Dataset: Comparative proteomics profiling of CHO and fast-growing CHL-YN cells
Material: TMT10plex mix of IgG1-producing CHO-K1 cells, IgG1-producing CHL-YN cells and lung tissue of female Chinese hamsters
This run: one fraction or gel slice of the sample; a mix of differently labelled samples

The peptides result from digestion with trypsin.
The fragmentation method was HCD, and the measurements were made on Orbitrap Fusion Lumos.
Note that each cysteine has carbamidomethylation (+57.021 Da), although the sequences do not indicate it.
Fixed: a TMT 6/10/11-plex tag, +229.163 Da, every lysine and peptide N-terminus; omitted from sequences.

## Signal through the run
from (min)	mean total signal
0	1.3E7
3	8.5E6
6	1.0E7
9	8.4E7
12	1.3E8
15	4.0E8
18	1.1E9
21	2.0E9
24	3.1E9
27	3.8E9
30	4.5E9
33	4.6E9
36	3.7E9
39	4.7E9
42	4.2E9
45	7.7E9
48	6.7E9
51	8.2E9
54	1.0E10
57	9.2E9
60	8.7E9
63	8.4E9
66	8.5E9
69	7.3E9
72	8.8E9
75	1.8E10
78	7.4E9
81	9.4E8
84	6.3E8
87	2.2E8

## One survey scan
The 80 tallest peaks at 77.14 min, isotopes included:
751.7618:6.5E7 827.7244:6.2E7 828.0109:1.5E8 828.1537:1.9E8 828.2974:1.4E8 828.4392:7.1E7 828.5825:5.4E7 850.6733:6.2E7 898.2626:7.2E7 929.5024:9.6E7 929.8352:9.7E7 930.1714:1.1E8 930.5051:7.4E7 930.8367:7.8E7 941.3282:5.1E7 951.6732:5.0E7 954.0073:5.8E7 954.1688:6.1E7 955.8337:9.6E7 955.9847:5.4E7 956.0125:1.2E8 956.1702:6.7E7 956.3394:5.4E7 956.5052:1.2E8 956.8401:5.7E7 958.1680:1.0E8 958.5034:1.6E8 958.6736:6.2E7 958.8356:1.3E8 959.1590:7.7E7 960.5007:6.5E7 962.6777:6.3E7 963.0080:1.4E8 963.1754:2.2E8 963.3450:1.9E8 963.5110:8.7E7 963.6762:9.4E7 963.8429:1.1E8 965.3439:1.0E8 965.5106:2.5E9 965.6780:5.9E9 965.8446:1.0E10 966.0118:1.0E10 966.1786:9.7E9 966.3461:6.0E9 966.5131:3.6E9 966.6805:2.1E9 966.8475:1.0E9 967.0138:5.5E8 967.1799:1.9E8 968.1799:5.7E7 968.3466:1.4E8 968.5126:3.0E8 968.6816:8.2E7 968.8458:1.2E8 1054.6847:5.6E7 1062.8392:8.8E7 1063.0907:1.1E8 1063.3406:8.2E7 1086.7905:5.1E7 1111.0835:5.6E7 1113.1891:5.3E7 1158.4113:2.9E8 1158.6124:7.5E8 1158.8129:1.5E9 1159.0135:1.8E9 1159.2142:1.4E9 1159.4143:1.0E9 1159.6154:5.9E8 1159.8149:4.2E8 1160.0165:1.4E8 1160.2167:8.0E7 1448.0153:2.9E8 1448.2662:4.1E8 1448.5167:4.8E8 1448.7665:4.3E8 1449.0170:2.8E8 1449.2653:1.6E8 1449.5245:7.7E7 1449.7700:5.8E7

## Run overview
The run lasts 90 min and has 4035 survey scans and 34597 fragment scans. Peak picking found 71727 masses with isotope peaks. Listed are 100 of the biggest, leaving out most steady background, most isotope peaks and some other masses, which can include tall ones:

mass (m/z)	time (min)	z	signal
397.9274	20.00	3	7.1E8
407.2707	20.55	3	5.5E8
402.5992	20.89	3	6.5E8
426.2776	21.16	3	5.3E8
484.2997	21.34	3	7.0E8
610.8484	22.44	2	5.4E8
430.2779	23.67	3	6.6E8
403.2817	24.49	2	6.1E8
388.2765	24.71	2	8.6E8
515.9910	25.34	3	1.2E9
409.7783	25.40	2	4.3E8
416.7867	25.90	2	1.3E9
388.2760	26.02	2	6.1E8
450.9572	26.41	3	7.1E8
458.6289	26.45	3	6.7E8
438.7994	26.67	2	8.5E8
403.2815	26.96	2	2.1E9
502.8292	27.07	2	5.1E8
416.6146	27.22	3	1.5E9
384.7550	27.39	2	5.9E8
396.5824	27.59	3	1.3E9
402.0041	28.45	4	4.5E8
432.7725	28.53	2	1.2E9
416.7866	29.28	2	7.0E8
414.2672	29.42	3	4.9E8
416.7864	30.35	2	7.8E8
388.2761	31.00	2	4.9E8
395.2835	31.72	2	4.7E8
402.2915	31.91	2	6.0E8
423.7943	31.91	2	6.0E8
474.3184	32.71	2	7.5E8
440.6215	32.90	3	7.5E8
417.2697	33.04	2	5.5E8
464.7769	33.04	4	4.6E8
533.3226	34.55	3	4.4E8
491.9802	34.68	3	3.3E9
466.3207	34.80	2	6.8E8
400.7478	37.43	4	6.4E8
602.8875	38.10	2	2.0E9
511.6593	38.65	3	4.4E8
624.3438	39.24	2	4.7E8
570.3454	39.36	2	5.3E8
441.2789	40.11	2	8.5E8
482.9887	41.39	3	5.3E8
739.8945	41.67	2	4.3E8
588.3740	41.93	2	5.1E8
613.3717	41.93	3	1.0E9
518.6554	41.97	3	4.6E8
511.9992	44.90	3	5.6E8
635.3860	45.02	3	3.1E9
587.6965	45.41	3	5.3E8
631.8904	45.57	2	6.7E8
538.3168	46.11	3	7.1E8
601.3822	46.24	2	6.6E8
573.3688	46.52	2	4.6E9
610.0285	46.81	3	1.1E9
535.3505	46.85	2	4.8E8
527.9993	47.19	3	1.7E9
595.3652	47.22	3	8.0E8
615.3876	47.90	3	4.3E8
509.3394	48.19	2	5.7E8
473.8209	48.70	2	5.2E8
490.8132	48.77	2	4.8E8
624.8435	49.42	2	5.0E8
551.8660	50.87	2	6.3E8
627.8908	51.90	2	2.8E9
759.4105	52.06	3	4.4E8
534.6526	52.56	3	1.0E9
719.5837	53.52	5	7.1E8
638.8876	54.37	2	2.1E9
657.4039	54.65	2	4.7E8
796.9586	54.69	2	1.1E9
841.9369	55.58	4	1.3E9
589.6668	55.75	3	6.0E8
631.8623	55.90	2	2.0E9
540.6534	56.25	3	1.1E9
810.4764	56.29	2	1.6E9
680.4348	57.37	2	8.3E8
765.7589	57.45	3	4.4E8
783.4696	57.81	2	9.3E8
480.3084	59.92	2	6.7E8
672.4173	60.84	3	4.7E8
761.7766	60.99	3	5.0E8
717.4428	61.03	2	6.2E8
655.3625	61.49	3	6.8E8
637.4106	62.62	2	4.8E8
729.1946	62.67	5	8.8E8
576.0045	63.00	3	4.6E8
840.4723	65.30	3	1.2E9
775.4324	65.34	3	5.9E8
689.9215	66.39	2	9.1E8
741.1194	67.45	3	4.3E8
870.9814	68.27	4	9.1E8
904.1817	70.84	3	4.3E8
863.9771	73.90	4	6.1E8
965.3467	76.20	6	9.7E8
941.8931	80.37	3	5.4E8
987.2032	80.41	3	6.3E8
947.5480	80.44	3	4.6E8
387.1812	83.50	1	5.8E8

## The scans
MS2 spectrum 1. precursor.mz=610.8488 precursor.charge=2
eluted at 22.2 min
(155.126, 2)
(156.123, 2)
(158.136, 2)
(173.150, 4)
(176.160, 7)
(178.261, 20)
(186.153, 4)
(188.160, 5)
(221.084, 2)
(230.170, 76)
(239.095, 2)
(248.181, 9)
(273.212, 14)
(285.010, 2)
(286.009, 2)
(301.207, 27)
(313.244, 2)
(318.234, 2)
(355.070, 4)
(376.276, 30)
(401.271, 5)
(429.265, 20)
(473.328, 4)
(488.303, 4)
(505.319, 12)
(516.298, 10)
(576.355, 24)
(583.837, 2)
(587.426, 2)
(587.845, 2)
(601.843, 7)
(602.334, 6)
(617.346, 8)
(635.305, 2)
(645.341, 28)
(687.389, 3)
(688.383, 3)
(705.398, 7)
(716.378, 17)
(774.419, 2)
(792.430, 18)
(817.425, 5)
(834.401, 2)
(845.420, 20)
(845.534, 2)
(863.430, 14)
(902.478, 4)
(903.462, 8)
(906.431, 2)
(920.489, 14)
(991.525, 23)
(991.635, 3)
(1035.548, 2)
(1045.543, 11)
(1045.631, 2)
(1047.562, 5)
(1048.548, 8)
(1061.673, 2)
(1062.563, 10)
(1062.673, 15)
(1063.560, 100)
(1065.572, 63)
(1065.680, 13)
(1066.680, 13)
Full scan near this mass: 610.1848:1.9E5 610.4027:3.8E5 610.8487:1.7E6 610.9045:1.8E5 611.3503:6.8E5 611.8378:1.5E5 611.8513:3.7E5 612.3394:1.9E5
Interpretation: AQSEAEK 0.99
Annotated peaks:
(155.126, 2) (?)
(156.123, 2) (?)
(158.136, 2) (?)
(173.150, 4) (?)
(176.160, 7) (?)
(178.261, 20) (?)
(186.153, 4) (?)
(188.160, 5) (?)
(221.084, 2) (?)
(230.170, 76) (cleaved tag)
(239.095, 2) (?)
(248.181, 9) (?)
(273.212, 14) (a1)
(285.010, 2) (?)
(286.009, 2) (?)
(301.207, 27) (b1)
(313.244, 2) (?)
(318.234, 2) (?)
(355.070, 4) (?)
(376.276, 30) (y1)
(401.271, 5) (a2)
(429.265, 20) (b2)
(473.328, 4) (?)
(488.303, 4) (a3)
(505.319, 12) (y2)
(516.298, 10) (b3)
(576.355, 24) (y3)
(583.837, 2) (?)
(587.426, 2) (?)
(587.845, 2) (?)
(601.843, 7) (prec-H2O++)
(602.334, 6) (prec-NH3++)
(617.346, 8) (a4)
(635.305, 2) (?)
(645.341, 28) (b4)
(687.389, 3) (y4-H2O)
(688.383, 3) (a5)
(705.398, 7) (y4)
(716.378, 17) (b5)
(774.419, 2) (y5-H2O)
(792.430, 18) (y5)
(817.425, 5) (a6)
(834.401, 2) (?)
(845.420, 20) (b6)
(845.534, 2) (?)
(863.430, 14) (?)
(902.478, 4) (y6-H2O)
(903.462, 8) (y6-NH3)
(906.431, 2) (?)
(920.489, 14) (y6)
(991.525, 23) (?)
(991.635, 3) (?)
(1035.548, 2) (?)
(1045.543, 11) (?)
(1045.631, 2) (?)
(1047.562, 5) (?)
(1048.548, 8) (?)
(1061.673, 2) (?)
(1062.563, 10) (?)
(1062.673, 15) (?)
(1063.560, 100) (?)
(1065.572, 63) (?)
(1065.680, 13) (?)
(1066.680, 13) (?)

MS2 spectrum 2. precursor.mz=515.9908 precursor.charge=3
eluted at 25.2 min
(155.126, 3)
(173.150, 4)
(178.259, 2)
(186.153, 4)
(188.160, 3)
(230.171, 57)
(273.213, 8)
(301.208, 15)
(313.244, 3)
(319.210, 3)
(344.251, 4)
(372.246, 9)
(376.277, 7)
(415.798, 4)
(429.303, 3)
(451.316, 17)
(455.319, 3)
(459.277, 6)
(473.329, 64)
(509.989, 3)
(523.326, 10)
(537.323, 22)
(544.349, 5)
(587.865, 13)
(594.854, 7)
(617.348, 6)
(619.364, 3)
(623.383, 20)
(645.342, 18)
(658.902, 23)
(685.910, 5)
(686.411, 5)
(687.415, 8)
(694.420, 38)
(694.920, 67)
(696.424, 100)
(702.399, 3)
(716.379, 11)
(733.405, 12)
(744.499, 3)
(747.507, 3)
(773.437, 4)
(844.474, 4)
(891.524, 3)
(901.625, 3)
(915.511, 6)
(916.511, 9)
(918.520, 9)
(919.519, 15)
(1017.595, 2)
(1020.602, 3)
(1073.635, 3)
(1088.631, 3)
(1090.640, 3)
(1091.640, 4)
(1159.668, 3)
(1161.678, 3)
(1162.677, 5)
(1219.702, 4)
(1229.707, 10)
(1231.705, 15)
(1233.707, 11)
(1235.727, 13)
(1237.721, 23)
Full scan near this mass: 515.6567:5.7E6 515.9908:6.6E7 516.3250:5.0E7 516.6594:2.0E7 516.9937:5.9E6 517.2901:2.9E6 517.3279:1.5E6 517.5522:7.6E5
Interpretation: AASGEAKPK 0.99
Annotated peaks:
(155.126, 3) (?)
(173.150, 4) (?)
(178.259, 2) (?)
(186.153, 4) (?)
(188.160, 3) (?)
(230.171, 57) (cleaved tag)
(273.213, 8) (a1)
(301.208, 15) (b1)
(313.244, 3) (?)
(319.210, 3) (?)
(344.251, 4) (a2)
(372.246, 9) (b2)
(376.277, 7) (y1)
(415.798, 4) (y3++)
(429.303, 3) (?)
(451.316, 17) (y4++)
(455.319, 3) (y2-H2O)
(459.277, 6) (b3)
(473.329, 64) (y2)
(509.989, 3) (prec-H2O+++)
(523.326, 10) (?)
(537.323, 22) (b7++)
(544.349, 5) (y6++)
(587.865, 13) (y7++)
(594.854, 7) (?)
(617.348, 6) (a5)
(619.364, 3) (?)
(623.383, 20) (y8++)
(645.342, 18) (b5)
(658.902, 23) (?)
(685.910, 5) (?)
(686.411, 5) (?)
(687.415, 8) (?)
(694.420, 38) (?)
(694.920, 67) (?)
(696.424, 100) (?)
(702.399, 3) (?)
(716.379, 11) (b6)
(733.405, 12) (?)
(744.499, 3) (?)
(747.507, 3) (?)
(773.437, 4) (?)
(844.474, 4) (?)
(891.524, 3) (?)
(901.625, 3) (y4)
(915.511, 6) (?)
(916.511, 9) (?)
(918.520, 9) (?)
(919.519, 15) (?)
(1017.595, 2) (?)
(1020.602, 3) (?)
(1073.635, 3) (b7)
(1088.631, 3) (?)
(1090.640, 3) (?)
(1091.640, 4) (?)
(1159.668, 3) (?)
(1161.678, 3) (?)
(1162.677, 5) (?)
(1219.702, 4) (?)
(1229.707, 10) (?)
(1231.705, 15) (?)
(1233.707, 11) (?)
(1235.727, 13) (?)
(1237.721, 23) (?)

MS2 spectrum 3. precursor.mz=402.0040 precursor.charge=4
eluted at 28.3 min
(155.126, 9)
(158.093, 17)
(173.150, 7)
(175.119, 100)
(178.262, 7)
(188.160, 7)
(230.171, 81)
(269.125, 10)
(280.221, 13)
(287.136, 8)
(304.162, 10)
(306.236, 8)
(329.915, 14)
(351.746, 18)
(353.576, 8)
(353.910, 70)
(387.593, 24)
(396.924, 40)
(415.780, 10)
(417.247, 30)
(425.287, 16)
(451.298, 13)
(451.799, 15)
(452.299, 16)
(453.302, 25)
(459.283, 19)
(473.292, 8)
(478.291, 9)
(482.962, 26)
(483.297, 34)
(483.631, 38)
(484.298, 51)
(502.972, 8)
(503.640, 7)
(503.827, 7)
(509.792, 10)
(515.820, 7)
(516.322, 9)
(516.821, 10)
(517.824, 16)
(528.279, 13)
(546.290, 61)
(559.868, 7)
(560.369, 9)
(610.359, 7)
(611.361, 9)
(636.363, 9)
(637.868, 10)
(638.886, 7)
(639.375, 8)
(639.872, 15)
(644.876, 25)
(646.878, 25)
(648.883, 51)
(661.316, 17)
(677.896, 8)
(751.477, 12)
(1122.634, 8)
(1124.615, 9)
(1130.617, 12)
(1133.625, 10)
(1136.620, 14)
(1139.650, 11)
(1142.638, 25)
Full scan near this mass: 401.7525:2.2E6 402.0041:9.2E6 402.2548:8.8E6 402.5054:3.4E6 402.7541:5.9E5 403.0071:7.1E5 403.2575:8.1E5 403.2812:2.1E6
Interpretation: KKDELER 0.99
Annotated peaks:
(155.126, 9) (?)
(158.093, 17) (y1-NH3)
(173.150, 7) (?)
(175.119, 100) (y1)
(178.262, 7) (?)
(188.160, 7) (?)
(230.171, 81) (cleaved tag)
(269.125, 10) (?)
(280.221, 13) (?)
(287.136, 8) (y2-NH3)
(304.162, 10) (y2)
(306.236, 8) (?)
(329.915, 14) (?)
(351.746, 18) (?)
(353.576, 8) (?)
(353.910, 70) (b3+++)
(387.593, 24) (?)
(396.924, 40) (b4+++)
(415.780, 10) (?)
(417.247, 30) (y3)
(425.287, 16) (?)
(451.298, 13) (?)
(451.799, 15) (?)
(452.299, 16) (?)
(453.302, 25) (?)
(459.283, 19) (?)
(473.292, 8) (?)
(478.291, 9) (?)
(482.962, 26) (?)
(483.297, 34) (?)
(483.631, 38) (?)
(484.298, 51) (?)
(502.972, 8) (?)
(503.640, 7) (?)
(503.827, 7) (?)
(509.792, 10) (y6++)
(515.820, 7) (?)
(516.322, 9) (?)
(516.821, 10) (?)
(517.824, 16) (?)
(528.279, 13) (y4-H2O)
(546.290, 61) (y4)
(559.868, 7) (?)
(560.369, 9) (?)
(610.359, 7) (?)
(611.361, 9) (?)
(636.363, 9) (?)
(637.868, 10) (?)
(638.886, 7) (?)
(639.375, 8) (?)
(639.872, 15) (?)
(644.876, 25) (?)
(646.878, 25) (?)
(648.883, 51) (?)
(661.316, 17) (y5)
(677.896, 8) (?)
(751.477, 12) (?)
(1122.634, 8) (?)
(1124.615, 9) (?)
(1130.617, 12) (?)
(1133.625, 10) (?)
(1136.620, 14) (?)
(1139.650, 11) (?)
(1142.638, 25) (?)

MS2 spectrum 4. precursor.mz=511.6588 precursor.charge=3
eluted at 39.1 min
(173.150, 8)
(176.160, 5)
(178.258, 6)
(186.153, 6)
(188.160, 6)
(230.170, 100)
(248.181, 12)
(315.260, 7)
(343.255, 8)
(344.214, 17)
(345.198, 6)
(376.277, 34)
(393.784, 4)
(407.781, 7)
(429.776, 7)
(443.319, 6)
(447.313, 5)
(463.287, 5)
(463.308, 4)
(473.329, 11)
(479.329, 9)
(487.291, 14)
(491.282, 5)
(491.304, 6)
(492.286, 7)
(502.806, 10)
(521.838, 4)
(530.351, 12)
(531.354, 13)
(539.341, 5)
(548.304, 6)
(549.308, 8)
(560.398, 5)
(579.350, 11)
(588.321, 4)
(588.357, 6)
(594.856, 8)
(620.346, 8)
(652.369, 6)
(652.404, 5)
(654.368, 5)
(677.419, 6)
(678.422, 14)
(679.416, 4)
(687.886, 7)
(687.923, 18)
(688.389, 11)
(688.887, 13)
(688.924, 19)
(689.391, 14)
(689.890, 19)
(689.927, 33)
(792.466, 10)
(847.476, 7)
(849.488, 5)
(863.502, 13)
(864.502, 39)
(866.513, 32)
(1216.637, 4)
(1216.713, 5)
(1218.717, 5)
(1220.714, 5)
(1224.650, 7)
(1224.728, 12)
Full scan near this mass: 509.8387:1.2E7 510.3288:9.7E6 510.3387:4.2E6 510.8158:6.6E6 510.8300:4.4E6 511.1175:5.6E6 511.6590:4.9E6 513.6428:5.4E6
Interpretation: KVGDDIAK 0.90
Annotated peaks:
(173.150, 8) (?)
(176.160, 5) (?)
(178.258, 6) (?)
(186.153, 6) (?)
(188.160, 6) (?)
(230.170, 100) (cleaved tag)
(248.181, 12) (?)
(315.260, 7) (?)
(343.255, 8) (?)
(344.214, 17) (?)
(345.198, 6) (?)
(376.277, 34) (y1)
(393.784, 4) (?)
(407.781, 7) (?)
(429.776, 7) (b4++)
(443.319, 6) (?)
(447.313, 5) (y2)
(463.287, 5) (?)
(463.308, 4) (?)
(473.329, 11) (?)
(479.329, 9) (?)
(487.291, 14) (b5++)
(491.282, 5) (?)
(491.304, 6) (?)
(492.286, 7) (?)
(502.806, 10) (?)
(521.838, 4) (?)
(530.351, 12) (?)
(531.354, 13) (?)
(539.341, 5) (?)
(548.304, 6) (?)
(549.308, 8) (?)
(560.398, 5) (y3)
(579.350, 11) (b7++)
(588.321, 4) (?)
(588.357, 6) (?)
(594.856, 8) (?)
(620.346, 8) (?)
(652.369, 6) (?)
(652.404, 5) (?)
(654.368, 5) (?)
(677.419, 6) (?)
(678.422, 14) (?)
(679.416, 4) (?)
(687.886, 7) (?)
(687.923, 18) (?)
(688.389, 11) (?)
(688.887, 13) (?)
(688.924, 19) (?)
(689.391, 14) (?)
(689.890, 19) (?)
(689.927, 33) (?)
(792.466, 10) (?)
(847.476, 7) (y6)
(849.488, 5) (?)
(863.502, 13) (?)
(864.502, 39) (?)
(866.513, 32) (?)
(1216.637, 4) (?)
(1216.713, 5) (?)
(1218.717, 5) (?)
(1220.714, 5) (?)
(1224.650, 7) (?)
(1224.728, 12) (?)

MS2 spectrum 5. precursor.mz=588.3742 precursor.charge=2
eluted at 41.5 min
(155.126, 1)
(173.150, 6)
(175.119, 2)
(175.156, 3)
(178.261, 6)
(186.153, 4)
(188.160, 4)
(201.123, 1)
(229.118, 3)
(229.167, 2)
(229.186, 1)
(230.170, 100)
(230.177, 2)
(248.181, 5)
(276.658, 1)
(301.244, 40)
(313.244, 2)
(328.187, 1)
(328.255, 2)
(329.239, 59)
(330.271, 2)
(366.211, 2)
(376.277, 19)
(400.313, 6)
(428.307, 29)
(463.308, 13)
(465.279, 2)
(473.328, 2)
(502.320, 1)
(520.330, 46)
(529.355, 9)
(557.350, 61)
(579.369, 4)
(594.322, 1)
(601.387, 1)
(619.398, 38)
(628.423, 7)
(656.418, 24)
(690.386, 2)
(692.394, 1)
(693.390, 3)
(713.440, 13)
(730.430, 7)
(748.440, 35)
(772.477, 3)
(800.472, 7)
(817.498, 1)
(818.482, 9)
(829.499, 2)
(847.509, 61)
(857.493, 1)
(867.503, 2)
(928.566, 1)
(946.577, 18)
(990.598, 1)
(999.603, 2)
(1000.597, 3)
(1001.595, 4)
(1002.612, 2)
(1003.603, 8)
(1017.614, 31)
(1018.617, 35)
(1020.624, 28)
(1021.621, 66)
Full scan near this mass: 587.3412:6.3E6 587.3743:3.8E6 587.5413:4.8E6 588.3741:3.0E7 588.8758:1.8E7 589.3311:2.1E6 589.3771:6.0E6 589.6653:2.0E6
Interpretation: VVEVGSK 0.99
Annotated peaks:
(155.126, 1) (?)
(173.150, 6) (?)
(175.119, 2) (?)
(175.156, 3) (?)
(178.261, 6) (?)
(186.153, 4) (?)
(188.160, 4) (?)
(201.123, 1) (internal-VE-CO)
(229.118, 3) (internal-VE)
(229.167, 2) (?)
(229.186, 1) (?)
(230.170, 100) (cleaved tag)
(230.177, 2) (?)
(248.181, 5) (?)
(276.658, 1) (?)
(301.244, 40) (a1)
(313.244, 2) (?)
(328.187, 1) (internal-VEV)
(328.255, 2) (?)
(329.239, 59) (b1)
(330.271, 2) (?)
(366.211, 2) (y5-NH3++)
(376.277, 19) (y1)
(400.313, 6) (a2)
(428.307, 29) (b2)
(463.308, 13) (y2)
(465.279, 2) (?)
(473.328, 2) (?)
(502.320, 1) (y3-H2O)
(520.330, 46) (y3)
(529.355, 9) (a3)
(557.350, 61) (b3)
(579.369, 4) (prec-H2O++)
(594.322, 1) (?)
(601.387, 1) (y4-H2O)
(619.398, 38) (y4)
(628.423, 7) (a4)
(656.418, 24) (b4)
(690.386, 2) (?)
(692.394, 1) (?)
(693.390, 3) (?)
(713.440, 13) (b5)
(730.430, 7) (y5-H2O)
(748.440, 35) (y5)
(772.477, 3) (a6)
(800.472, 7) (b6)
(817.498, 1) (?)
(818.482, 9) (?)
(829.499, 2) (y6-H2O)
(847.509, 61) (y6)
(857.493, 1) (?)
(867.503, 2) (?)
(928.566, 1) (?)
(946.577, 18) (?)
(990.598, 1) (?)
(999.603, 2) (?)
(1000.597, 3) (?)
(1001.595, 4) (?)
(1002.612, 2) (?)
(1003.603, 8) (?)
(1017.614, 31) (?)
(1018.617, 35) (?)
(1020.624, 28) (?)
(1021.621, 66) (?)

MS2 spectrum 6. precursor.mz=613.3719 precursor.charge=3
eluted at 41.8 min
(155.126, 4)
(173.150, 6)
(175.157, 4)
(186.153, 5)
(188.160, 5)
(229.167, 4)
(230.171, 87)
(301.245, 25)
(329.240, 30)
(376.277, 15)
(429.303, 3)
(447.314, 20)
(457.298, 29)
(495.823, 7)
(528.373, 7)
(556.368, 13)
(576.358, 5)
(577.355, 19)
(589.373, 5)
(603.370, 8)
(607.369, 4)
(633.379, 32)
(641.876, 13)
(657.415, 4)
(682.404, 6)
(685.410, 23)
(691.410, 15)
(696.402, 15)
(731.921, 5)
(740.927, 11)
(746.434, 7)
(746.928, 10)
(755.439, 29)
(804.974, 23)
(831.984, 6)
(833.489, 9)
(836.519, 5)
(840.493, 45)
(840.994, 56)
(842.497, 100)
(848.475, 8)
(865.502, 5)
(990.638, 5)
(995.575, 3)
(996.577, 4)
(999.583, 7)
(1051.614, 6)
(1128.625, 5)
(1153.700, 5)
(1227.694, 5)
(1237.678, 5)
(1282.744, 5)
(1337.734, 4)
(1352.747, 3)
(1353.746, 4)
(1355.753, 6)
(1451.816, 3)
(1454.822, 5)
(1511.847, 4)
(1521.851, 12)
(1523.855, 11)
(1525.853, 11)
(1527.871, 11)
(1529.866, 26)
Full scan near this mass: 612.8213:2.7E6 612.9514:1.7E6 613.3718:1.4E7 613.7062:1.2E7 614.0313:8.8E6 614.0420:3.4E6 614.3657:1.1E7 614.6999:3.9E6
Interpretation: VQVEYKGEAK 0.99
Annotated peaks:
(155.126, 4) (?)
(173.150, 6) (?)
(175.157, 4) (?)
(186.153, 5) (?)
(188.160, 5) (?)
(229.167, 4) (?)
(230.171, 87) (cleaved tag)
(301.245, 25) (a1)
(329.240, 30) (b1)
(376.277, 15) (y1)
(429.303, 3) (a2)
(447.314, 20) (y2)
(457.298, 29) (b2)
(495.823, 7) (y5++)
(528.373, 7) (a3)
(556.368, 13) (b3)
(576.358, 5) (y3)
(577.355, 19) (y6++)
(589.373, 5) (?)
(603.370, 8) (b6++)
(607.369, 4) (prec-H2O+++)
(633.379, 32) (y4)
(641.876, 13) (y7++)
(657.415, 4) (a4)
(682.404, 6) (y8-H2O++)
(685.410, 23) (b4)
(691.410, 15) (y8++)
(696.402, 15) (b8++)
(731.921, 5) (b9++)
(740.927, 11) (?)
(746.434, 7) (y9-H2O++)
(746.928, 10) (y9-NH3++)
(755.439, 29) (y9++)
(804.974, 23) (?)
(831.984, 6) (?)
(833.489, 9) (?)
(836.519, 5) (?)
(840.493, 45) (?)
(840.994, 56) (?)
(842.497, 100) (?)
(848.475, 8) (b5)
(865.502, 5) (?)
(990.638, 5) (y5)
(995.575, 3) (?)
(996.577, 4) (?)
(999.583, 7) (?)
(1051.614, 6) (?)
(1128.625, 5) (?)
(1153.700, 5) (y6)
(1227.694, 5) (?)
(1237.678, 5) (?)
(1282.744, 5) (y7)
(1337.734, 4) (?)
(1352.747, 3) (?)
(1353.746, 4) (?)
(1355.753, 6) (?)
(1451.816, 3) (?)
(1454.822, 5) (?)
(1511.847, 4) (?)
(1521.851, 12) (?)
(1523.855, 11) (?)
(1525.853, 11) (?)
(1527.871, 11) (?)
(1529.866, 26) (?)

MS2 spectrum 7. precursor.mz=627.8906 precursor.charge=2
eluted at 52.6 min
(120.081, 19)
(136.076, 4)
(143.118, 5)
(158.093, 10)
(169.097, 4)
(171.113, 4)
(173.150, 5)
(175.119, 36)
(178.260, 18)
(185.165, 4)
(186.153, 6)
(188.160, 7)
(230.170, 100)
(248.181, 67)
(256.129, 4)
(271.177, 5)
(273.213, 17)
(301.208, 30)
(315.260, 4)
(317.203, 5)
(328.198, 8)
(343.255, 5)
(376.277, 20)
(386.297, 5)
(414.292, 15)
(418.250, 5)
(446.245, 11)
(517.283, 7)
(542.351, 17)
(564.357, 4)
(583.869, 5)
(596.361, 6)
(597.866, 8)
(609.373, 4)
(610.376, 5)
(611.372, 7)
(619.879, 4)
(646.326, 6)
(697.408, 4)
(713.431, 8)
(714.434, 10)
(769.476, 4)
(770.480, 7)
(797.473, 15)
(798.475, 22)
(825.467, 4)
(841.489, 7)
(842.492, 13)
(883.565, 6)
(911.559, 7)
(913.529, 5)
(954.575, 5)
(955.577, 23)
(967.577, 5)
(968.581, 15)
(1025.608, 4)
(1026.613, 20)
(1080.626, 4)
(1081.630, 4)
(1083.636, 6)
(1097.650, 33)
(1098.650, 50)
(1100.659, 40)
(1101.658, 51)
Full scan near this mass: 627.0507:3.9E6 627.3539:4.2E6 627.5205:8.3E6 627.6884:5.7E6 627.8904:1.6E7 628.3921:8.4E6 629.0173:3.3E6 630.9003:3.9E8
Interpretation: ALQSPALGLR 0.99
Annotated peaks:
(120.081, 19) (?)
(136.076, 4) (?)
(143.118, 5) (?)
(158.093, 10) (y1-NH3)
(169.097, 4) (?)
(171.113, 4) (?)
(173.150, 5) (?)
(175.119, 36) (y1)
(178.260, 18) (?)
(185.165, 4) (?)
(186.153, 6) (?)
(188.160, 7) (?)
(230.170, 100) (cleaved tag)
(248.181, 67) (?)
(256.129, 4) (internal-SPA)
(271.177, 5) (y2-NH3)
(273.213, 17) (a1)
(301.208, 30) (b1)
(315.260, 4) (?)
(317.203, 5) (?)
(328.198, 8) (y3-NH3)
(343.255, 5) (?)
(376.277, 20) (?)
(386.297, 5) (a2)
(414.292, 15) (b2)
(418.250, 5) (?)
(446.245, 11) (?)
(517.283, 7) (?)
(542.351, 17) (b3)
(564.357, 4) (?)
(583.869, 5) (?)
(596.361, 6) (?)
(597.866, 8) (?)
(609.373, 4) (y6-NH3)
(610.376, 5) (?)
(611.372, 7) (b4-H2O)
(619.879, 4) (?)
(646.326, 6) (?)
(697.408, 4) (?)
(713.431, 8) (y7)
(714.434, 10) (?)
(769.476, 4) (a6)
(770.480, 7) (?)
(797.473, 15) (b6)
(798.475, 22) (?)
(825.467, 4) (?)
(841.489, 7) (y8)
(842.492, 13) (?)
(883.565, 6) (?)
(911.559, 7) (?)
(913.529, 5) (?)
(954.575, 5) (y9)
(955.577, 23) (?)
(967.577, 5) (b8)
(968.581, 15) (?)
(1025.608, 4) (?)
(1026.613, 20) (?)
(1080.626, 4) (?)
(1081.630, 4) (?)
(1083.636, 6) (?)
(1097.650, 33) (?)
(1098.650, 50) (?)
(1100.659, 40) (?)
(1101.658, 51) (?)

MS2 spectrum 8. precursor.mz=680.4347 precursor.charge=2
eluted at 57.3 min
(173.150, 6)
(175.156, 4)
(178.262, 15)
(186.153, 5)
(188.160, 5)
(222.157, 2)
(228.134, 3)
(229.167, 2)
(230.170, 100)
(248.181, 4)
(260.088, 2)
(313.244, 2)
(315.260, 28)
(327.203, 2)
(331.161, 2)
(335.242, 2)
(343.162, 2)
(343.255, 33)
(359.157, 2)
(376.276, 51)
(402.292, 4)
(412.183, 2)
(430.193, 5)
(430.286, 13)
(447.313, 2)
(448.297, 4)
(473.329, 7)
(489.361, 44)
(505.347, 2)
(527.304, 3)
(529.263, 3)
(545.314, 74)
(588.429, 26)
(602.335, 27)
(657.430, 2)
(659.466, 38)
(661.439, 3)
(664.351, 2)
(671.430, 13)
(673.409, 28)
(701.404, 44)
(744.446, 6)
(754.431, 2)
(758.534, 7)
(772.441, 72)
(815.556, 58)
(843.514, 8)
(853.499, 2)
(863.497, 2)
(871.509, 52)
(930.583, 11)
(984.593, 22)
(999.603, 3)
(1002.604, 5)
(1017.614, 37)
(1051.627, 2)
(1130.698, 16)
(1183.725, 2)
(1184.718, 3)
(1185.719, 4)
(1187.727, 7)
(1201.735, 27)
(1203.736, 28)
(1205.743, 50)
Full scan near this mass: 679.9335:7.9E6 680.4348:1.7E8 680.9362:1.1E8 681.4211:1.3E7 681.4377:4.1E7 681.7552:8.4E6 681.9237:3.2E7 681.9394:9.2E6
Interpretation: LSDGVAVLK 0.99
Annotated peaks:
(173.150, 6) (?)
(175.156, 4) (?)
(178.262, 15) (?)
(186.153, 5) (?)
(188.160, 5) (?)
(222.157, 2) (?)
(228.134, 3) (internal-GVA)
(229.167, 2) (?)
(230.170, 100) (cleaved tag)
(248.181, 4) (?)
(260.088, 2) (internal-SDG)
(313.244, 2) (?)
(315.260, 28) (a1)
(327.203, 2) (internal-GVAV)
(331.161, 2) (?)
(335.242, 2) (?)
(343.162, 2) (internal-DGVA)
(343.255, 33) (b1)
(359.157, 2) (internal-SDGV)
(376.276, 51) (y1)
(402.292, 4) (a2)
(412.183, 2) (?)
(430.193, 5) (?)
(430.286, 13) (b2)
(447.313, 2) (?)
(448.297, 4) (?)
(473.329, 7) (?)
(489.361, 44) (y2)
(505.347, 2) (?)
(527.304, 3) (b3-H2O)
(529.263, 3) (?)
(545.314, 74) (b3)
(588.429, 26) (y3)
(602.335, 27) (b4)
(657.430, 2) (?)
(659.466, 38) (y4)
(661.439, 3) (?)
(664.351, 2) (?)
(671.430, 13) (prec-H2O++)
(673.409, 28) (a5)
(701.404, 44) (b5)
(744.446, 6) (a6)
(754.431, 2) (b6-H2O)
(758.534, 7) (y5)
(772.441, 72) (b6)
(815.556, 58) (y6)
(843.514, 8) (a7)
(853.499, 2) (b7-H2O)
(863.497, 2) (?)
(871.509, 52) (b7)
(930.583, 11) (y7)
(984.593, 22) (b8)
(999.603, 3) (y8-H2O)
(1002.604, 5) (?)
(1017.614, 37) (y8)
(1051.627, 2) (?)
(1130.698, 16) (?)
(1183.725, 2) (?)
(1184.718, 3) (?)
(1185.719, 4) (?)
(1187.727, 7) (?)
(1201.735, 27) (?)
(1203.736, 28) (?)
(1205.743, 50) (?)

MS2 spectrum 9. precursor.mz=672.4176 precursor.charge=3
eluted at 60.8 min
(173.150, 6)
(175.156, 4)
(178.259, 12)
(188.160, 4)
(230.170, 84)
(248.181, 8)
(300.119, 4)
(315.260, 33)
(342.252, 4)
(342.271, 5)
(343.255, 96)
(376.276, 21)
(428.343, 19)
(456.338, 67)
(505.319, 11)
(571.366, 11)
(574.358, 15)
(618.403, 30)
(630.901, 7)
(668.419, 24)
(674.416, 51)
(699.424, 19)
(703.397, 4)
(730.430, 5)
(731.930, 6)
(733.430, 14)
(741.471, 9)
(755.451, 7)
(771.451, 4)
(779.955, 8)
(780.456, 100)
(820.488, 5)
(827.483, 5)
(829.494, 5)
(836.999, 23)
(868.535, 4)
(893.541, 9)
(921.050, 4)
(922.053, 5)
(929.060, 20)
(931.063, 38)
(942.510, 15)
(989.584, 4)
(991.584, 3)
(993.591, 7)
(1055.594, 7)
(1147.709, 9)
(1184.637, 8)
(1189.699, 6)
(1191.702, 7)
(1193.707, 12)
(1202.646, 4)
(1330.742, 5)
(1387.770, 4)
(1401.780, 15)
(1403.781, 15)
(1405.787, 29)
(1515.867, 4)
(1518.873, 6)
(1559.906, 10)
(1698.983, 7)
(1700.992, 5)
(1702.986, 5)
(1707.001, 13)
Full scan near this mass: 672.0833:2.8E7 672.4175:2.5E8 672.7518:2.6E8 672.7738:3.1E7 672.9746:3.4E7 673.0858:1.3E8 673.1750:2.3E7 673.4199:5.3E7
Interpretation: LIPDSIGKDIEK 0.99
Annotated peaks:
(173.150, 6) (?)
(175.156, 4) (?)
(178.259, 12) (?)
(188.160, 4) (?)
(230.170, 84) (cleaved tag)
(248.181, 8) (?)
(300.119, 4) (internal-PDS)
(315.260, 33) (a1)
(342.252, 4) (?)
(342.271, 5) (?)
(343.255, 96) (b1)
(376.276, 21) (y1)
(428.343, 19) (a2)
(456.338, 67) (b2)
(505.319, 11) (y2)
(571.366, 11) (?)
(574.358, 15) (y6++)
(618.403, 30) (y3)
(630.901, 7) (y7++)
(668.419, 24) (b4)
(674.416, 51) (y8++)
(699.424, 19) (b9++)
(703.397, 4) (?)
(730.430, 5) (?)
(731.930, 6) (y9++)
(733.430, 14) (y4)
(741.471, 9) (?)
(755.451, 7) (b5)
(771.451, 4) (y10-H2O++)
(779.955, 8) (?)
(780.456, 100) (y10++)
(820.488, 5) (b11++)
(827.483, 5) (internal-PDSIGK)
(829.494, 5) (?)
(836.999, 23) (y11++)
(868.535, 4) (b6)
(893.541, 9) (?)
(921.050, 4) (?)
(922.053, 5) (?)
(929.060, 20) (?)
(931.063, 38) (?)
(942.510, 15) (?)
(989.584, 4) (?)
(991.584, 3) (?)
(993.591, 7) (?)
(1055.594, 7) (?)
(1147.709, 9) (y6)
(1184.637, 8) (?)
(1189.699, 6) (?)
(1191.702, 7) (?)
(1193.707, 12) (?)
(1202.646, 4) (?)
(1330.742, 5) (?)
(1387.770, 4) (?)
(1401.780, 15) (?)
(1403.781, 15) (?)
(1405.787, 29) (?)
(1515.867, 4) (?)
(1518.873, 6) (?)
(1559.906, 10) (y10)
(1698.983, 7) (?)
(1700.992, 5) (?)
(1702.986, 5) (?)
(1707.001, 13) (?)

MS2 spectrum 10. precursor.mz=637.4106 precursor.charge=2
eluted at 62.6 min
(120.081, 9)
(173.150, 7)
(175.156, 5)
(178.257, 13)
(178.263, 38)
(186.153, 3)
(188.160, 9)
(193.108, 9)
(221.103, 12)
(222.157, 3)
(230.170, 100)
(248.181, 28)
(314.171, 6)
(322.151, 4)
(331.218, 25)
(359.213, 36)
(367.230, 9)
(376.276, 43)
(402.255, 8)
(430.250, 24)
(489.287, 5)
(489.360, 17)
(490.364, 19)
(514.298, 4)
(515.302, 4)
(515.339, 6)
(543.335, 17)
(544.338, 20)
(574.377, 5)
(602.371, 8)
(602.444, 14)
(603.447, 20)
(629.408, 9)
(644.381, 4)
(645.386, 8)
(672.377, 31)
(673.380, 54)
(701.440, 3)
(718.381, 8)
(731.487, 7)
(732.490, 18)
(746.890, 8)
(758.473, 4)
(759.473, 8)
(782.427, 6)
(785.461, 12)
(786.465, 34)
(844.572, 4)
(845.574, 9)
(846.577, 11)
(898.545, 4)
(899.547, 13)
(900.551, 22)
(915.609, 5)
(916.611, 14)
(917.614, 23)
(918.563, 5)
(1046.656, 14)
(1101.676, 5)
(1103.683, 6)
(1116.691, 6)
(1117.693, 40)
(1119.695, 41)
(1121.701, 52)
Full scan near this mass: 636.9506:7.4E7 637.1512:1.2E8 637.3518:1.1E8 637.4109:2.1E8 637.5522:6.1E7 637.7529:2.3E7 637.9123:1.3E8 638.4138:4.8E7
Interpretation: EALELLK 0.98
Annotated peaks:
(120.081, 9) (?)
(173.150, 7) (?)
(175.156, 5) (?)
(178.257, 13) (?)
(178.263, 38) (?)
(186.153, 3) (?)
(188.160, 9) (?)
(193.108, 9) (?)
(221.103, 12) (?)
(222.157, 3) (?)
(230.170, 100) (cleaved tag)
(248.181, 28) (?)
(314.171, 6) (internal-ALE)
(322.151, 4) (?)
(331.218, 25) (a1)
(359.213, 36) (b1)
(367.230, 9) (?)
(376.276, 43) (y1)
(402.255, 8) (a2)
(430.250, 24) (b2)
(489.287, 5) (?)
(489.360, 17) (y2)
(490.364, 19) (?)
(514.298, 4) (?)
(515.302, 4) (?)
(515.339, 6) (a3)
(543.335, 17) (b3)
(544.338, 20) (?)
(574.377, 5) (?)
(602.371, 8) (?)
(602.444, 14) (y3)
(603.447, 20) (?)
(629.408, 9) (?)
(644.381, 4) (a4)
(645.386, 8) (?)
(672.377, 31) (b4)
(673.380, 54) (?)
(701.440, 3) (?)
(718.381, 8) (?)
(731.487, 7) (y4)
(732.490, 18) (?)
(746.890, 8) (?)
(758.473, 4) (?)
(759.473, 8) (?)
(782.427, 6) (?)
(785.461, 12) (b5)
(786.465, 34) (?)
(844.572, 4) (y5)
(845.574, 9) (?)
(846.577, 11) (?)
(898.545, 4) (b6)
(899.547, 13) (?)
(900.551, 22) (?)
(915.609, 5) (y6)
(916.611, 14) (?)
(917.614, 23) (?)
(918.563, 5) (?)
(1046.656, 14) (?)
(1101.676, 5) (?)
(1103.683, 6) (?)
(1116.691, 6) (?)
(1117.693, 40) (?)
(1119.695, 41) (?)
(1121.701, 52) (?)

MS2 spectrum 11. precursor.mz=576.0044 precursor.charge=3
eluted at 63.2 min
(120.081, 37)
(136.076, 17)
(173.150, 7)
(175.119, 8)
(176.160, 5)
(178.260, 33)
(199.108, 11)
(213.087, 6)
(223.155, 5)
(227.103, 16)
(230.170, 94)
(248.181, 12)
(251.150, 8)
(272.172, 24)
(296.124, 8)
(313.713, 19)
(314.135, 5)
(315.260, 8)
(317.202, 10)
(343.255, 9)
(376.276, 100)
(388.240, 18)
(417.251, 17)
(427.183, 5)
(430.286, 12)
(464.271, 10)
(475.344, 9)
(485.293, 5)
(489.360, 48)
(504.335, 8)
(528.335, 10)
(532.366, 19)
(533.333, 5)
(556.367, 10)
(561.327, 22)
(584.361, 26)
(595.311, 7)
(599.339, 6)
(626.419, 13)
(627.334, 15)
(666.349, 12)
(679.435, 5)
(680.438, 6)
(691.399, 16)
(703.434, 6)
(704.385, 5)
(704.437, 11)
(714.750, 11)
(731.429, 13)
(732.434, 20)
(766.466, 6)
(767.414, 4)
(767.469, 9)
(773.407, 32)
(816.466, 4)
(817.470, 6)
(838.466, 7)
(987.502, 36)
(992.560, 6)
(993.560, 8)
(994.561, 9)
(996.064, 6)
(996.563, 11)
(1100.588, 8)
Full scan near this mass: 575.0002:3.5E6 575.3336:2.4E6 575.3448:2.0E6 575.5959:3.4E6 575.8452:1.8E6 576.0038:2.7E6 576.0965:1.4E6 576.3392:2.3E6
Interpretation: ISMPDVDLHIK 0.50; else ISMPDVDLHLK 0.50
Annotated peaks, assuming the first:
(120.081, 37) (?)
(136.076, 17) (?)
(173.150, 7) (?)
(175.119, 8) (?)
(176.160, 5) (?)
(178.260, 33) (?)
(199.108, 11) (?)
(213.087, 6) (?)
(223.155, 5) (?)
(227.103, 16) (?)
(230.170, 94) (cleaved tag)
(248.181, 12) (?)
(251.150, 8) (?)
(272.172, 24) (?)
(296.124, 8) (?)
(313.713, 19) (y3++)
(314.135, 5) (?)
(315.260, 8) (a1)
(317.202, 10) (?)
(343.255, 9) (b1)
(376.276, 100) (y1)
(388.240, 18) (?)
(417.251, 17) (?)
(427.183, 5) (internal-PDVD)
(430.286, 12) (b2)
(464.271, 10) (?)
(475.344, 9) (?)
(485.293, 5) (?)
(489.360, 48) (y2)
(504.335, 8) (?)
(528.335, 10) (?)
(532.366, 19) (?)
(533.333, 5) (a3)
(556.367, 10) (?)
(561.327, 22) (b3)
(584.361, 26) (?)
(595.311, 7) (?)
(599.339, 6) (?)
(626.419, 13) (y3)
(627.334, 15) (?)
(666.349, 12) (?)
(679.435, 5) (?)
(680.438, 6) (?)
(691.399, 16) (?)
(703.434, 6) (?)
(704.385, 5) (?)
(704.437, 11) (?)
(714.750, 11) (?)
(731.429, 13) (?)
(732.434, 20) (?)
(766.466, 6) (?)
(767.414, 4) (?)
(767.469, 9) (?)
(773.407, 32) (b5)
(816.466, 4) (?)
(817.470, 6) (?)
(838.466, 7) (?)
(987.502, 36) (b7)
(992.560, 6) (?)
(993.560, 8) (?)
(994.561, 9) (?)
(996.064, 6) (?)
(996.563, 11) (?)
(1100.588, 8) (b8)

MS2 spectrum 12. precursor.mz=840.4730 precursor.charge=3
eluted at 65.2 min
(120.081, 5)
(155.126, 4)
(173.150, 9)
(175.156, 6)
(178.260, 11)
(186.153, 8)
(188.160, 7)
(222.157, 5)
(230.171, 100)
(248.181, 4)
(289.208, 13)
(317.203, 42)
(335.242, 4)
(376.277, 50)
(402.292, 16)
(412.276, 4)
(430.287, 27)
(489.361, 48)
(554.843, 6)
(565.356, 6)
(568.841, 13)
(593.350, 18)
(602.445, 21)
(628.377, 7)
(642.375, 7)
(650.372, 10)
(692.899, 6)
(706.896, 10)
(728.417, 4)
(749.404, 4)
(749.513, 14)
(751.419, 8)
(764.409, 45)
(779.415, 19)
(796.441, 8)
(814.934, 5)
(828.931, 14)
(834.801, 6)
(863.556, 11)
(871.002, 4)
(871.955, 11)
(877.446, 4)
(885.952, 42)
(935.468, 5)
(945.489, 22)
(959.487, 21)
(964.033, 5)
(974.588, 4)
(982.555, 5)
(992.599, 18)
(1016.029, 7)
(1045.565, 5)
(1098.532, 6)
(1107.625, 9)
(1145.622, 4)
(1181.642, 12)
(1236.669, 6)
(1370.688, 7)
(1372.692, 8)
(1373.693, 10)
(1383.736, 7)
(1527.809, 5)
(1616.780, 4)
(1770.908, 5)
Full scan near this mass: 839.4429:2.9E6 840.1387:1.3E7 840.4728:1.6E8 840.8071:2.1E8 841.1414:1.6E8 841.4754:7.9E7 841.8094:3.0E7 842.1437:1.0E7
Interpretation: SIYGEKFEDENFILK 0.99
Annotated peaks:
(120.081, 5) (immonium F)
(155.126, 4) (?)
(173.150, 9) (?)
(175.156, 6) (?)
(178.260, 11) (?)
(186.153, 8) (?)
(188.160, 7) (?)
(222.157, 5) (?)
(230.171, 100) (cleaved tag)
(248.181, 4) (?)
(289.208, 13) (a1)
(317.203, 42) (b1)
(335.242, 4) (?)
(376.277, 50) (y1)
(402.292, 16) (a2)
(412.276, 4) (b2-H2O)
(430.287, 27) (b2)
(489.361, 48) (y2)
(554.843, 6) (?)
(565.356, 6) (a3)
(568.841, 13) (b6++)
(593.350, 18) (b3)
(602.445, 21) (y3)
(628.377, 7) (?)
(642.375, 7) (b7++)
(650.372, 10) (b4)
(692.899, 6) (?)
(706.896, 10) (b8++)
(728.417, 4) (?)
(749.404, 4) (internal-KFED)
(749.513, 14) (y4)
(751.419, 8) (a5)
(764.409, 45) (b9++)
(779.415, 19) (b5)
(796.441, 8) (?)
(814.934, 5) (?)
(828.931, 14) (b10++)
(834.801, 6) (prec-NH3+++)
(863.556, 11) (y5)
(871.002, 4) (y10++)
(871.955, 11) (?)
(877.446, 4) (b11-NH3++)
(885.952, 42) (b11++)
(935.468, 5) (?)
(945.489, 22) (?)
(959.487, 21) (b12++)
(964.033, 5) (y12++)
(974.588, 4) (y6-H2O)
(982.555, 5) (?)
(992.599, 18) (y6)
(1016.029, 7) (b13++)
(1045.565, 5) (y13++)
(1098.532, 6) (?)
(1107.625, 9) (y7)
(1145.622, 4) (?)
(1181.642, 12) (?)
(1236.669, 6) (y8)
(1370.688, 7) (?)
(1372.692, 8) (?)
(1373.693, 10) (?)
(1383.736, 7) (y9)
(1527.809, 5) (b9)
(1616.780, 4) (?)
(1770.908, 5) (b11)

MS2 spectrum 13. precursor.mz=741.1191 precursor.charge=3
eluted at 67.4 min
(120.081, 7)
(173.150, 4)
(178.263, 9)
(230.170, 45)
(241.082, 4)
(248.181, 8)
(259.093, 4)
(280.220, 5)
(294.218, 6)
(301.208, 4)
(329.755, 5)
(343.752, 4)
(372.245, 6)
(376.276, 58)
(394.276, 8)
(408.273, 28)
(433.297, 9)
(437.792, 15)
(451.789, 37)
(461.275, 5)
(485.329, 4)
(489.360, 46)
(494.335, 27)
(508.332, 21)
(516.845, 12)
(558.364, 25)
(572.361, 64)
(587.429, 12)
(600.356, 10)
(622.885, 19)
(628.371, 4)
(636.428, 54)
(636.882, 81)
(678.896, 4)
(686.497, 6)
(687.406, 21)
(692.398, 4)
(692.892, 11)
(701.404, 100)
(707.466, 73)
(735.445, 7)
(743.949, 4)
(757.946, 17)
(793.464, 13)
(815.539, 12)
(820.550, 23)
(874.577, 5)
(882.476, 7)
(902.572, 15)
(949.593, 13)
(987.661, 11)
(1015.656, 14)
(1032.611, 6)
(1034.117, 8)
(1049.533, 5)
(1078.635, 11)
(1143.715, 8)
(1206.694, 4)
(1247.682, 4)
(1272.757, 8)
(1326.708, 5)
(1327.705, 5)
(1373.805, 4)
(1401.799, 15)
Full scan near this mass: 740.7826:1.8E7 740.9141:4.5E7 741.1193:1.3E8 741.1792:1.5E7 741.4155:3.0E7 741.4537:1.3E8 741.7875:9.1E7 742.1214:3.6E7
Interpretation: KVESLQEEIAFLK 0.99
Annotated peaks:
(120.081, 7) (immonium F)
(173.150, 4) (?)
(178.263, 9) (?)
(230.170, 45) (cleaved tag)
(241.082, 4) (internal-EE-H2O)
(248.181, 8) (?)
(259.093, 4) (internal-EE)
(280.220, 5) (?)
(294.218, 6) (b1++)
(301.208, 4) (?)
(329.755, 5) (?)
(343.752, 4) (b2++)
(372.245, 6) (?)
(376.276, 58) (y1)
(394.276, 8) (?)
(408.273, 28) (b3++)
(433.297, 9) (?)
(437.792, 15) (?)
(451.789, 37) (b4++)
(461.275, 5) (?)
(485.329, 4) (?)
(489.360, 46) (y2)
(494.335, 27) (?)
(508.332, 21) (b5++)
(516.845, 12) (?)
(558.364, 25) (?)
(572.361, 64) (b6++)
(587.429, 12) (b1)
(600.356, 10) (?)
(622.885, 19) (?)
(628.371, 4) (b7-NH3++)
(636.428, 54) (y3)
(636.882, 81) (b7++)
(678.896, 4) (?)
(686.497, 6) (b2)
(687.406, 21) (?)
(692.398, 4) (b8-H2O++)
(692.892, 11) (b8-NH3++)
(701.404, 100) (b8++)
(707.466, 73) (y4)
(735.445, 7) (prec-NH3+++)
(743.949, 4) (?)
(757.946, 17) (b9++)
(793.464, 13) (b10++)
(815.539, 12) (b3)
(820.550, 23) (y5)
(874.577, 5) (a4)
(882.476, 7) (?)
(902.572, 15) (b4)
(949.593, 13) (y6)
(987.661, 11) (a5)
(1015.656, 14) (b5)
(1032.611, 6) (?)
(1034.117, 8) (?)
(1049.533, 5) (?)
(1078.635, 11) (y7)
(1143.715, 8) (b6)
(1206.694, 4) (y8)
(1247.682, 4) (?)
(1272.757, 8) (b7)
(1326.708, 5) (?)
(1327.705, 5) (?)
(1373.805, 4) (a8)
(1401.799, 15) (b8)

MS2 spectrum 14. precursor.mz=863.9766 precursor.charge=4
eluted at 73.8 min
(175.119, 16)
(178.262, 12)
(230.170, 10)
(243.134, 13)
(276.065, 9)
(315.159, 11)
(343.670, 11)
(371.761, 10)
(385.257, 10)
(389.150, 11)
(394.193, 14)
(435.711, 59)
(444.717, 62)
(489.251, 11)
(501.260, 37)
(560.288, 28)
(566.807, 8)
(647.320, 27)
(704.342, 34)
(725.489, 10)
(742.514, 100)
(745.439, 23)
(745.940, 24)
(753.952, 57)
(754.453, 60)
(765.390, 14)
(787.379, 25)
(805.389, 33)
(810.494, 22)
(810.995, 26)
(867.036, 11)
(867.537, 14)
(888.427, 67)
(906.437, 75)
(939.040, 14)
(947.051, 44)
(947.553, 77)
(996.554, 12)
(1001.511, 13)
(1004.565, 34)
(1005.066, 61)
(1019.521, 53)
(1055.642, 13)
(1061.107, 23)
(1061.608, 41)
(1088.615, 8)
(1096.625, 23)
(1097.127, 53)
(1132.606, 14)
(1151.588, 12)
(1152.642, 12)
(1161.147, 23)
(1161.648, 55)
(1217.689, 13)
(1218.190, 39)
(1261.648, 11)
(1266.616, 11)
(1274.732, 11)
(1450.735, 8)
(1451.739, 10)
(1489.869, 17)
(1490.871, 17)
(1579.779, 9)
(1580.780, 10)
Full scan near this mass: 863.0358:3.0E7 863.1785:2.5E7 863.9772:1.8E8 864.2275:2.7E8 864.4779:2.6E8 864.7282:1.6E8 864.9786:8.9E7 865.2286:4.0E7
Interpretation: DGSASGTTLLEALDCILPPTRPTDKPLR 0.99
Annotated peaks:
(175.119, 16) (y1)
(178.262, 12) (?)
(230.170, 10) (cleaved tag)
(243.134, 13) (internal-LE)
(276.065, 9) (internal-DC)
(315.159, 11) (?)
(343.670, 11) (?)
(371.761, 10) (y4++)
(385.257, 10) (y3)
(389.150, 11) (internal-LDC)
(394.193, 14) (?)
(435.711, 59) (?)
(444.717, 62) (?)
(489.251, 11) (b3)
(501.260, 37) (?)
(560.288, 28) (b4)
(566.807, 8) (?)
(647.320, 27) (b5)
(704.342, 34) (b6)
(725.489, 10) (y4-NH3)
(742.514, 100) (y4)
(745.439, 23) (y11-NH3++)
(745.940, 24) (y11-NH3++ isotope)
(753.952, 57) (y11++)
(754.453, 60) (y11++ isotope)
(765.390, 14) (?)
(787.379, 25) (b7-H2O)
(805.389, 33) (b7)
(810.494, 22) (y12++)
(810.995, 26) (y12++ isotope)
(867.036, 11) (y13++)
(867.537, 14) (y13++ isotope)
(888.427, 67) (b8-H2O)
(906.437, 75) (b8)
(939.040, 14) (?)
(947.051, 44) (y14++)
(947.553, 77) (y14++ isotope)
(996.554, 12) (?)
(1001.511, 13) (b9-H2O)
(1004.565, 34) (y15++)
(1005.066, 61) (y15++ isotope)
(1019.521, 53) (b9)
(1055.642, 13) (y7)
(1061.107, 23) (y16++)
(1061.608, 41) (y16++ isotope)
(1088.615, 8) (?)
(1096.625, 23) (y17++)
(1097.127, 53) (y17++ isotope)
(1132.606, 14) (b10)
(1151.588, 12) (?)
(1152.642, 12) (y18-NH3++)
(1161.147, 23) (y18++)
(1161.648, 55) (y18++ isotope)
(1217.689, 13) (y19++)
(1218.190, 39) (?)
(1261.648, 11) (b11)
(1266.616, 11) (?)
(1274.732, 11) (?)
(1450.735, 8) (?)
(1451.739, 10) (?)
(1489.869, 17) (y11-NH3)
(1490.871, 17) (y11-NH3 isotope)
(1579.779, 9) (?)
(1580.780, 10) (?)

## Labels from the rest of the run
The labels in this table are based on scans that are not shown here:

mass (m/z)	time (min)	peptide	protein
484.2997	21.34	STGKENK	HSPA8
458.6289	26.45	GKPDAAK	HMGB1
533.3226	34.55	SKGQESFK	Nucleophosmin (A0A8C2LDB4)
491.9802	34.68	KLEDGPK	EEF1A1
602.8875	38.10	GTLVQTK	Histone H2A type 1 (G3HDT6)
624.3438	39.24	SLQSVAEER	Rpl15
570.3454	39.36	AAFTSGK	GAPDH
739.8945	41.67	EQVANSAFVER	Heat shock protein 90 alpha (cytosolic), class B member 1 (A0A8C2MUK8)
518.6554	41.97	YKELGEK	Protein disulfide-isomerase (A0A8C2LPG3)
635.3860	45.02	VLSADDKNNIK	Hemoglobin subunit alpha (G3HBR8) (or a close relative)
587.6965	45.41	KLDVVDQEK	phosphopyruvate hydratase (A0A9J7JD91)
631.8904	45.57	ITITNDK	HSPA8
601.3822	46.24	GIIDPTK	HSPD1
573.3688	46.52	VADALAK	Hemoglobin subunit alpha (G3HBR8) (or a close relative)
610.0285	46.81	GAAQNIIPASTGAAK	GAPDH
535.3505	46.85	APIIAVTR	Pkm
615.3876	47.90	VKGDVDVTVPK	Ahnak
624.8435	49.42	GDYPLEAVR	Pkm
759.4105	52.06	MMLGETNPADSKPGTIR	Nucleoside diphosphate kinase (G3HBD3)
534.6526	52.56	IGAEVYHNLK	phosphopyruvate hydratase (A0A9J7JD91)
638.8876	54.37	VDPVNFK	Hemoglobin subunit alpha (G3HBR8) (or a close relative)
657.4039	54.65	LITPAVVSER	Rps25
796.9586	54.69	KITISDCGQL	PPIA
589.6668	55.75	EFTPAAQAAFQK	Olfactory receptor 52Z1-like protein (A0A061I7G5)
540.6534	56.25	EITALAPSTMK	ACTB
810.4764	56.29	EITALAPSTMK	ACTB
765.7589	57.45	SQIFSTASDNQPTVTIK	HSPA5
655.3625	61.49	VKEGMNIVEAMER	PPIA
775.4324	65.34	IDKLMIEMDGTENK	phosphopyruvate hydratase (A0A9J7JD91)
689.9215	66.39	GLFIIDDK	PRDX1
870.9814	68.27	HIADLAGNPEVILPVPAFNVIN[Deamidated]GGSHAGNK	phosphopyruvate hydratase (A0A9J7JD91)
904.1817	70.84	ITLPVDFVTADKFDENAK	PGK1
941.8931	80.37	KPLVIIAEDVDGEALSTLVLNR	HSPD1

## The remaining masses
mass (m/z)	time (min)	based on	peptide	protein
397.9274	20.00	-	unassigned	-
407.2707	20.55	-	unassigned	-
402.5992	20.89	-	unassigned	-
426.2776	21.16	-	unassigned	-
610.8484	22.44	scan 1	AQSEAEK	Msn
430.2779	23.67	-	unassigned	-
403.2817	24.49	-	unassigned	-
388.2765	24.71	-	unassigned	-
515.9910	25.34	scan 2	AASGEAKPK	Histone H2A type 1 (G3HDT6)
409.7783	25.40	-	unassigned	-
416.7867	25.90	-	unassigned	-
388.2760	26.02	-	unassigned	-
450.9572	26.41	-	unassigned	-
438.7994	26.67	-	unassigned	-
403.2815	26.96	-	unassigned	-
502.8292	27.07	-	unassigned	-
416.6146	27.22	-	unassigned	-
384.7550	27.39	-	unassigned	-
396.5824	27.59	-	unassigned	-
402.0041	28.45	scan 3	KKDELER	Rps5
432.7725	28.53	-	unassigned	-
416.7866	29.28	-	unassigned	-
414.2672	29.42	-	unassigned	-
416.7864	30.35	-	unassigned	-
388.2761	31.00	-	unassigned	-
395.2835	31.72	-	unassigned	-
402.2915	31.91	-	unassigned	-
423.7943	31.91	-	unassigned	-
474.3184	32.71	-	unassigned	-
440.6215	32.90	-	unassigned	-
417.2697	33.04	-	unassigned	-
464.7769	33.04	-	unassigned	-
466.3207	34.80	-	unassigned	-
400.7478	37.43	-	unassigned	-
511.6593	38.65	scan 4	KVGDDIAK	Rpl12
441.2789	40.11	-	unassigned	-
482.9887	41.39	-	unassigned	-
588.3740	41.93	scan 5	VVEVGSK	Pkm
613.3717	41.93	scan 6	VQVEYKGEAK	HSPA8
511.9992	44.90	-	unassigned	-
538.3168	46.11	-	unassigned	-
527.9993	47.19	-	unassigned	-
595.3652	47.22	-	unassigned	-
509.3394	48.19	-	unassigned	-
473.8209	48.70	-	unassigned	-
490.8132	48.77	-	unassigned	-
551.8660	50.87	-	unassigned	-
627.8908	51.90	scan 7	ALQSPALGLR	Iqgap1
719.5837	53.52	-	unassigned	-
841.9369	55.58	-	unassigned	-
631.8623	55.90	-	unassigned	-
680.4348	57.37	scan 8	LSDGVAVLK	HSPD1
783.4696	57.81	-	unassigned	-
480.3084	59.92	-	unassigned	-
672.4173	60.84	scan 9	LIPDSIGKDIEK	Rps3a
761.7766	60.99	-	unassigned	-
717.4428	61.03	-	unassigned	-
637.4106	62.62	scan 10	EALELLK	phosphopyruvate hydratase (A0A9J7JD91)
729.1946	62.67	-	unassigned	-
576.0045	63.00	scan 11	ISMPDVDLHIK (I or L uncertain)	Ahnak
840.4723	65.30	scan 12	SIYGEKFEDENFILK	PPIA
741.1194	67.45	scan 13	KVESLQEEIAFLK	VIM
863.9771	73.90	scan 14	DGSASGTTLLEALDCILPPTRPTDKPLR	EEF1A1
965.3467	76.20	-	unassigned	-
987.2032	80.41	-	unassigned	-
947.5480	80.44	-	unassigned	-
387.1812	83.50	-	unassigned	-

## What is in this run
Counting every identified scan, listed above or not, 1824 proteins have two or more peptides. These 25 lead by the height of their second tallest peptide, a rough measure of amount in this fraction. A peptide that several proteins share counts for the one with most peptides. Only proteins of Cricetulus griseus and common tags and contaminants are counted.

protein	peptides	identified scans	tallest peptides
Hemoglobin subunit alpha (LOC113836650, G3HBR8)	10	28	4.6E9 3.1E9 2.1E9
Actin, cytoplasmic 1 (ACTB, P48975)	16	70	3.1E9 1.9E9 1.6E9
Elongation factor 1-alpha 1 (EEF1A1, P62629)	30	114	3.3E9 1.5E9 6.1E8
Histone H2A type 1 (I79_008702, G3HDT6)	21	32	2.0E9 1.2E9 9.8E8
Glyceraldehyde-3-phosphate dehydrogenase (GAPDH, P17244)	24	73	2.0E9 1.1E9 5.3E8
Peptidyl-prolyl cis-trans isomerase A (PPIA, P14851)	12	35	1.2E9 1.1E9 6.8E8
phosphopyruvate hydratase (LOC113830659, A0A9J7JD91)	19	57	1.0E9 9.1E8 5.9E8
Peroxiredoxin-1 (PRDX1, Q9JKY1)	8	17	9.1E8 8.0E8 1.7E8
Heat shock cognate 71 kDa protein (HSPA8, P19378)	39	92	1.0E9 7.2E8 7.0E8
60 kDa heat shock protein, mitochondrial (HSPD1, P18687)	24	90	8.3E8 6.6E8 5.5E8
Heat shock protein 90 alpha (cytosolic), class B member 1 (LOC100754792, A0A8C2MUK8)	23	61	8.8E8 5.7E8 4.3E8
Pyruvate kinase (Pkm, A0A9J7K853)	22	42	5.1E8 5.0E8 4.8E8
Endoplasmic reticulum chaperone BiP (HSPA5, G3I8R9)	26	50	5.5E8 4.4E8 3.2E8
Neuroblast differentiation-associated protein AHNAK isoform X20 (Ahnak, A0A9J7GVT0)	96	161	4.6E8 4.3E8 3.4E8
Elongation factor 2 (EEF2, P09445)	32	65	6.7E8 3.9E8 3.3E8
High mobility group protein B1 (HMGB1, P07156)	10	33	6.7E8 3.8E8 3.3E8
Moesin (Msn, A0A8C2N5H4)	22	41	5.4E8 3.5E8 1.8E8
Large ribosomal subunit protein uL4 (Rpl4, A0A9J7FZF7)	10	18	3.6E8 3.2E8 1.1E8
RNA helicase (LOC100769812, A0A8C2LSK1)	15	32	3.0E8 3.0E8 8.4E7
Malate dehydrogenase (H671_4g12240, A0A061I397)	7	15	3.1E8 3.0E8 2.1E8
Vimentin (VIM, P48670)	9	23	4.3E8 2.8E8 1.0E8
Nucleophosmin (LOC100761791, A0A8C2LDB4)	11	18	4.4E8 2.8E8 2.3E8
Small ribosomal subunit protein uS10 (I79_017563, G3I2D3)	2	6	4.6E8 2.8E8
ATP synthase subunit beta (Atp5f1b, A0A8C2MCJ6)	10	33	2.9E8 2.6E8 9.3E7
ADP/ATP translocase (Slc25a5, A0A8C2LJ81)	15	21	2.8E8 2.5E8 1.3E8